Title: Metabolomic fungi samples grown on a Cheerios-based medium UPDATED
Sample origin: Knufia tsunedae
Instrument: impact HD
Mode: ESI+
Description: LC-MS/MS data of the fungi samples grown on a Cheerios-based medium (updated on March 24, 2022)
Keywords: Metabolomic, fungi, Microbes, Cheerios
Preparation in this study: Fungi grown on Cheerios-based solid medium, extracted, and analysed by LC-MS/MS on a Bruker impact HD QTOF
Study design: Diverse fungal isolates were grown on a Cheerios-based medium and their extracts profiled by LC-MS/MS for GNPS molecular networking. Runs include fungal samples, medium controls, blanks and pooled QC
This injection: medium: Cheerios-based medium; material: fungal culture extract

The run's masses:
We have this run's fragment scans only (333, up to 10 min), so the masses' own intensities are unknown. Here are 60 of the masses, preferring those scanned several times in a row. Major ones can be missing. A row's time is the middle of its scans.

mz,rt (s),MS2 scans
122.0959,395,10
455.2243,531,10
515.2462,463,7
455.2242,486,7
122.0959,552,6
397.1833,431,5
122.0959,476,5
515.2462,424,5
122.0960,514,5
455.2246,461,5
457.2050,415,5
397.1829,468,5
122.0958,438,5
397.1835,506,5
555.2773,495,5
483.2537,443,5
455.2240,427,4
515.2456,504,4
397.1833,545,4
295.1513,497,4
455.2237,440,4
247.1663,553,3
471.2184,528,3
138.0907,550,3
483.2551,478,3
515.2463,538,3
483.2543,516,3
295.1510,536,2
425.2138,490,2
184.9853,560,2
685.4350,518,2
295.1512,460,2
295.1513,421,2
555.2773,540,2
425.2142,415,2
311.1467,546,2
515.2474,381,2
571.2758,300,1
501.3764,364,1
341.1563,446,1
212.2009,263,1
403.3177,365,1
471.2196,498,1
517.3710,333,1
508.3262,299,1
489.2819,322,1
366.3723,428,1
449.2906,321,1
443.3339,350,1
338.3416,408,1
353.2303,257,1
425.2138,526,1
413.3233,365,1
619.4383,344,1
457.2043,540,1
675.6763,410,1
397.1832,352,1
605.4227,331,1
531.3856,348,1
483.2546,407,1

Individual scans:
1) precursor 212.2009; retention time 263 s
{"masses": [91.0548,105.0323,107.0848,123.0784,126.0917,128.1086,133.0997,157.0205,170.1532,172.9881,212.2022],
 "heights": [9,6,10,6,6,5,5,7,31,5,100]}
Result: Assigned ions: 170.1532 C10H20NO+, 107.0848 C8H11+, 91.0548 C7H7+. C13H26NO+; most likely C13H25NO as [M+H]+. No structure assigned.
Possible structures for C13H25NO [M+H]+ (probability): N-Ethyl-4-menthane-3-carboxamide, CCNC(=O)C1CC(C)CCC1C(C)C 0.38; other 0.62

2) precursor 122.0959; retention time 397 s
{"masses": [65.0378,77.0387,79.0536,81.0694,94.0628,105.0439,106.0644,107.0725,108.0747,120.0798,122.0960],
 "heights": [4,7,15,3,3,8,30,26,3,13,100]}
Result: Assigned ions: 106.0644 C7H8N+, 81.0694 C6H9+, 79.0536 C6H7+, 77.0387 C6H5+, 65.0378 C5H5+. C8H12N+; most likely C8H11N as [M+H]+. No structure assigned.
Possible structures for C8H11N [M+H]+ (probability): 2,4,6-Trimethylpyridine, Cc1cc(C)nc(C)c1 0.21; 3,5-Xylidine, Cc1cc(C)cc(N)c1 0.04; 2,3-Xylidine, Cc1cccc(N)c1C 0.03; 2,4-Dimethylaniline, Cc1ccc(N)c(C)c1 0.03; other 0.69

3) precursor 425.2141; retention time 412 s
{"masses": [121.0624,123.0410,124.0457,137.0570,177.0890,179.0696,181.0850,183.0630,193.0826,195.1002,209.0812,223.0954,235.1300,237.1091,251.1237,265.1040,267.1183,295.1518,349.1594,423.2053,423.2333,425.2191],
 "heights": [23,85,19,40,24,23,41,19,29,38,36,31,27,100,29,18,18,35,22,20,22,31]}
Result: Fragment formulas: 349.1594 C17H26NaO6+, 251.1237 C12H20NaO4+. C20H34NaO8+; most likely C20H34O8 as [M+Na]+. No structure assigned.

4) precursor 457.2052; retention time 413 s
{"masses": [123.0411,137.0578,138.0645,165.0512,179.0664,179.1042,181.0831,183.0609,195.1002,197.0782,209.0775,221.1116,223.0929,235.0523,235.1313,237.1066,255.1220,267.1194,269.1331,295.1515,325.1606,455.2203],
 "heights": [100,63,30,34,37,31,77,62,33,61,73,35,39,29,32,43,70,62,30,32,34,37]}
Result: C20H34NaO10+; most likely C20H34O10 as [M+Na]+. No structure assigned. A better scan would help confirm this.

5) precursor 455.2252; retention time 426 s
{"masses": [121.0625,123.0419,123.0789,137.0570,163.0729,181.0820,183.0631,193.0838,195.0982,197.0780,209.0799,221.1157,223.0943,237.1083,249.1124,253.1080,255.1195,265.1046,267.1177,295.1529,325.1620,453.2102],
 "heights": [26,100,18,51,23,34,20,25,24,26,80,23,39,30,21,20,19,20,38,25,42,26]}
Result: C21H36NaO9+; most likely C21H36O9 as [M+Na]+. No structure assigned. A better scan would help confirm this.

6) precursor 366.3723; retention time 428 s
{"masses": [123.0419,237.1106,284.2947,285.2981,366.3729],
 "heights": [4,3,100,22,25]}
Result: [M+H]+ of C24H47NO; a weak lead is N-cyclohexyloctadecanamide, CCCCCCCCCCCCCCCCCC(=O)NC1CCCCC1 or something close to it. A better scan would help confirm this.

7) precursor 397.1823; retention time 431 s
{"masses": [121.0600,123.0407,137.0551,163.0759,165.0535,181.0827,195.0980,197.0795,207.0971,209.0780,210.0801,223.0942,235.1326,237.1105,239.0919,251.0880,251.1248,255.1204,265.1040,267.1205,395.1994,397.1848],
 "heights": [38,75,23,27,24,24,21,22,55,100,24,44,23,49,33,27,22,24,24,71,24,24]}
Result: C18H30NaO8+; most likely C18H30O8 as [M+Na]+. No structure assigned. A better scan would help confirm this.

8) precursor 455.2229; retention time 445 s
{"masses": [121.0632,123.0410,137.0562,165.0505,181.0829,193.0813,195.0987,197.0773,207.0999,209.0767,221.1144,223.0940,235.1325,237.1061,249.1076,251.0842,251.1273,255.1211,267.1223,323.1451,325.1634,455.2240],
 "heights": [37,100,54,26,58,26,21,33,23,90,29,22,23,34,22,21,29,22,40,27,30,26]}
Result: C21H36NaO9+; most likely C21H36O9 as [M+Na]+. No structure assigned. A better scan would help confirm this.

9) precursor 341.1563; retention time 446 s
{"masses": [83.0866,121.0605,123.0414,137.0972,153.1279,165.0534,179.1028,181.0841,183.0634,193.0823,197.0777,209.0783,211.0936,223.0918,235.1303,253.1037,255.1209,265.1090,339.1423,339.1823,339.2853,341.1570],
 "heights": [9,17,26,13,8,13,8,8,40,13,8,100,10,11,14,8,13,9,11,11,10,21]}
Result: C15H26NaO7+; most likely C15H26O7 as [M+Na]+. No structure assigned. A better scan would help confirm this.

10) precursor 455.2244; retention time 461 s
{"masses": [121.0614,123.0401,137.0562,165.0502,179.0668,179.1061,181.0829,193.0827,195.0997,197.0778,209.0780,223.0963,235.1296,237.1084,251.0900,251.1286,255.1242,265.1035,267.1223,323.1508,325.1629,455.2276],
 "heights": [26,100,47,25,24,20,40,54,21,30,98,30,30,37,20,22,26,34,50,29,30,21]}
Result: Assigned ions: 265.1035 C12H18NaO5+, 251.1286 C14H19O4+, 251.0900 C11H16NaO5+. C21H36NaO9+; most likely C21H36O9 as [M+Na]+. No structure assigned.

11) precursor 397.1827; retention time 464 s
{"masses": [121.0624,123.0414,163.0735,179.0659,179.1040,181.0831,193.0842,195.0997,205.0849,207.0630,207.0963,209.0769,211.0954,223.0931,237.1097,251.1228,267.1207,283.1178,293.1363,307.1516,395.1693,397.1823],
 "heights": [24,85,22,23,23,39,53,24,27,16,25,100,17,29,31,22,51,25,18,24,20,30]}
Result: Fragment formulas: 283.1178 C14H19O6+, 211.0954 C11H15O4+, 207.0630 C9H12NaO4+, 205.0849 C12H13O3+. C18H30NaO8+; most likely C18H30O8 as [M+Na]+. No structure assigned.

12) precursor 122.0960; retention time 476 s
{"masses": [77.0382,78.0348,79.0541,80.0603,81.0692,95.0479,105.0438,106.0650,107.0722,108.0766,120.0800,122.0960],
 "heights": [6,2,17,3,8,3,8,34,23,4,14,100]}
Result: Fragments: 106.0650 C7H8N+, 79.0541 C6H7+. Level 3: related to the [M+H]+ ion of 3,5-Dimethylpyridine, Cc1cncc(C)c1, with +CH2 (+14.0157 Da). (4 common, 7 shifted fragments) So [M+H]+ of C8H11N. Probably one more CH2 (methylated form or homolog); the site is not known. Treat the relationship as a lead only.

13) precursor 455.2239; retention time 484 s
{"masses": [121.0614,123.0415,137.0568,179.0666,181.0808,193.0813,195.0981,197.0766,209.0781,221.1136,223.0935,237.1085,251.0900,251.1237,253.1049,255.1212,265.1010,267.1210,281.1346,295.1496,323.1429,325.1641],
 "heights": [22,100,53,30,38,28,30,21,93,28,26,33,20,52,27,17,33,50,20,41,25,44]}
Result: C21H36NaO9+; most likely C21H36O9 as [M+Na]+. No structure assigned. A better scan would help confirm this.

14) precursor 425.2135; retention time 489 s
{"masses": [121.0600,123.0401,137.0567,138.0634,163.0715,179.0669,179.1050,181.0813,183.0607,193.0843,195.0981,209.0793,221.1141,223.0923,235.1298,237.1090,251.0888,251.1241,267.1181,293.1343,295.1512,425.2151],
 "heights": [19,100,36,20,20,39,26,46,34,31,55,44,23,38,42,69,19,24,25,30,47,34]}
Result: Assigned product ions: 293.1343 C14H22NaO5+, 251.1241 C12H20NaO4+, 251.0888 C11H16NaO5+, 221.1141 C11H18NaO3+. C20H34NaO8+; most likely C20H34O8 as [M+Na]+. No structure assigned.

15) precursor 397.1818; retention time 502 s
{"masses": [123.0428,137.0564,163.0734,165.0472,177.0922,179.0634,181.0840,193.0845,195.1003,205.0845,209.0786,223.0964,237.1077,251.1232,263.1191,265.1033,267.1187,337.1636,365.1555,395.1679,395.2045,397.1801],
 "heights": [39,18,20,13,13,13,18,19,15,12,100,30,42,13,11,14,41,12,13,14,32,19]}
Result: C18H30NaO8+; most likely C18H30O8 as [M+Na]+. No structure assigned. A better scan would help confirm this.

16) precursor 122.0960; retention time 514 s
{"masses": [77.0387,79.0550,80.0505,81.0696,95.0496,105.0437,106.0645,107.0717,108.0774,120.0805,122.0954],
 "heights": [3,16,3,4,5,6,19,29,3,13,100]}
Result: Assigned ions: 106.0645 C7H8N+, 81.0696 C6H9+, 79.0550 C6H7+. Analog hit: 3,5-Dimethylpyridine | Cc1cncc(C)c1 | [M+H]+ | delta +14.0157 | +CH2. (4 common, 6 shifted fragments) So [M+H]+ of C8H11N. Likely change: one more CH2 (methylated form or homolog). The link is tentative.

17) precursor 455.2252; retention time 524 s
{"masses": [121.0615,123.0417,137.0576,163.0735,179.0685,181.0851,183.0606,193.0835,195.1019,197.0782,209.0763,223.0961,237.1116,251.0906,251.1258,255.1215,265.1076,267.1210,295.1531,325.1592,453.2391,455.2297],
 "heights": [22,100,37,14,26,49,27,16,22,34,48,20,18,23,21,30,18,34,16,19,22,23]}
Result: C21H36NaO9+; most likely C21H36O9 as [M+Na]+. No structure assigned. A better scan would help confirm this.

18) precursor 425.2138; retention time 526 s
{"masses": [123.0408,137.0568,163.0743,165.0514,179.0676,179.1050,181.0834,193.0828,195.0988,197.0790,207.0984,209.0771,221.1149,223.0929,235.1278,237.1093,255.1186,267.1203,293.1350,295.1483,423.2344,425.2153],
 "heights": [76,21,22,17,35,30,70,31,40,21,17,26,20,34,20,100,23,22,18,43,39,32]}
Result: Assigned product ions: 293.1350 C14H22NaO5+, 221.1149 C11H18NaO3+, 207.0984 C10H16NaO3+. C20H34NaO8+; most likely C20H34O8 as [M+Na]+. No structure assigned.

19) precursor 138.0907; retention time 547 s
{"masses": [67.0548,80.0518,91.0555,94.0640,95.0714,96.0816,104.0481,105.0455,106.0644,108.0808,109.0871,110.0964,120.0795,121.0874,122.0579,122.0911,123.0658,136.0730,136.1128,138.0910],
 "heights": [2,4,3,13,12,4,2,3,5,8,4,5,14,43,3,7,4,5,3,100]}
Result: Fragments: 120.0795 C8H10N+, 94.0640 C6H8N+. C8H12NO+; most likely C8H11NO as [M+H]+. No structure assigned.

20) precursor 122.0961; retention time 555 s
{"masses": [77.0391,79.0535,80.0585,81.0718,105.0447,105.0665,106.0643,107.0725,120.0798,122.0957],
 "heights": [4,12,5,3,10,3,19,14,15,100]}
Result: Fragment formulas: 106.0643 C7H8N+, 79.0535 C6H7+, 77.0391 C6H5+. C8H12N+; most likely C8H11N as [M+H]+. No structure assigned. Likely class: Pyridines and derivatives.
Possible structures for C8H11N [M+H]+ (probability): 2,4,6-Trimethylpyridine, Cc1cc(C)nc(C)c1 0.38; 2,3,6-trimethylpyridine, Cc1ccc(C)c(C)n1 0.04; other 0.58

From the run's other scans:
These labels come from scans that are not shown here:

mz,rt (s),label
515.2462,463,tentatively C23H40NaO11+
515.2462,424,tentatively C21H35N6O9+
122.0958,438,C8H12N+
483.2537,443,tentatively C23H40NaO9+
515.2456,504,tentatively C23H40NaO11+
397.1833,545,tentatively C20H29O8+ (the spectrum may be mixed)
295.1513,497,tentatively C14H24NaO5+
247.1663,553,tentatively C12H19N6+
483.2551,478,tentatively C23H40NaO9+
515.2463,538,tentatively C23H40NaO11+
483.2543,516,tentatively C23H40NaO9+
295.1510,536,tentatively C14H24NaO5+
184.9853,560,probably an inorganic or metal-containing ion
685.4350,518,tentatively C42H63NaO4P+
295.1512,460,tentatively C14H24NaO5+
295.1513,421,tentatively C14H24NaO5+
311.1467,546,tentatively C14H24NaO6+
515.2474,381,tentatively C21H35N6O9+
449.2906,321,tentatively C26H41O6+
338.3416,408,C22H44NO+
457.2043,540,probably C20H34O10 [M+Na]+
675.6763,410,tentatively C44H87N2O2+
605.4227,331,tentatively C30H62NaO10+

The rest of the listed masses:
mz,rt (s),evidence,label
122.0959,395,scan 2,probably C8H11N [M+H]+
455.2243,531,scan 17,probably C21H36O9 [M+Na]+
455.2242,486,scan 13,probably C21H36O9 [M+Na]+
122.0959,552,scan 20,probably C8H11N [M+H]+
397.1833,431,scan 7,probably C18H30O8 [M+Na]+
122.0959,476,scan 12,probably C8H11N [M+H]+
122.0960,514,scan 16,probably C8H11N [M+H]+
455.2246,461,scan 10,probably C21H36O9 [M+Na]+
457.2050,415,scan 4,probably C20H34O10 [M+Na]+
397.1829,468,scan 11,probably C18H30O8 [M+Na]+
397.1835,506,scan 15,probably C18H30O8 [M+Na]+
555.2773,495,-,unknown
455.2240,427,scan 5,probably C21H36O9 [M+Na]+
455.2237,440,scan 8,probably C21H36O9 [M+Na]+
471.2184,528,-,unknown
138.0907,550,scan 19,probably C8H11NO [M+H]+
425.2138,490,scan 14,probably C20H34O8 [M+Na]+
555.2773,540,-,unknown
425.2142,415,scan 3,probably C20H34O8 [M+Na]+
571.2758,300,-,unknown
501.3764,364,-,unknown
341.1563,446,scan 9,probably C15H26O7 [M+Na]+
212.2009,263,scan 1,probably C13H25NO [M+H]+
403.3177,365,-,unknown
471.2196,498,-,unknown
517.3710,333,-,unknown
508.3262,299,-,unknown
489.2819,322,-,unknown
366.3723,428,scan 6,"tentatively N-cyclohexyloctadecanamide or an isomer, C24H47NO [M+H]+, usually a lab contaminant"
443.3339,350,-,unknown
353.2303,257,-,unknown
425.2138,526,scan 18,probably C20H34O8 [M+Na]+
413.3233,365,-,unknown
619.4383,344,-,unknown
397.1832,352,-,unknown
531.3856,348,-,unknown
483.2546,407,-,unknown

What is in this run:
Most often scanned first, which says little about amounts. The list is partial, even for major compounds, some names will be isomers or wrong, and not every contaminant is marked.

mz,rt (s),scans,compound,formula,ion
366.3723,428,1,"tentatively N-cyclohexyloctadecanamide or an isomer, usually a lab contaminant",C24H47NO,[M+H]+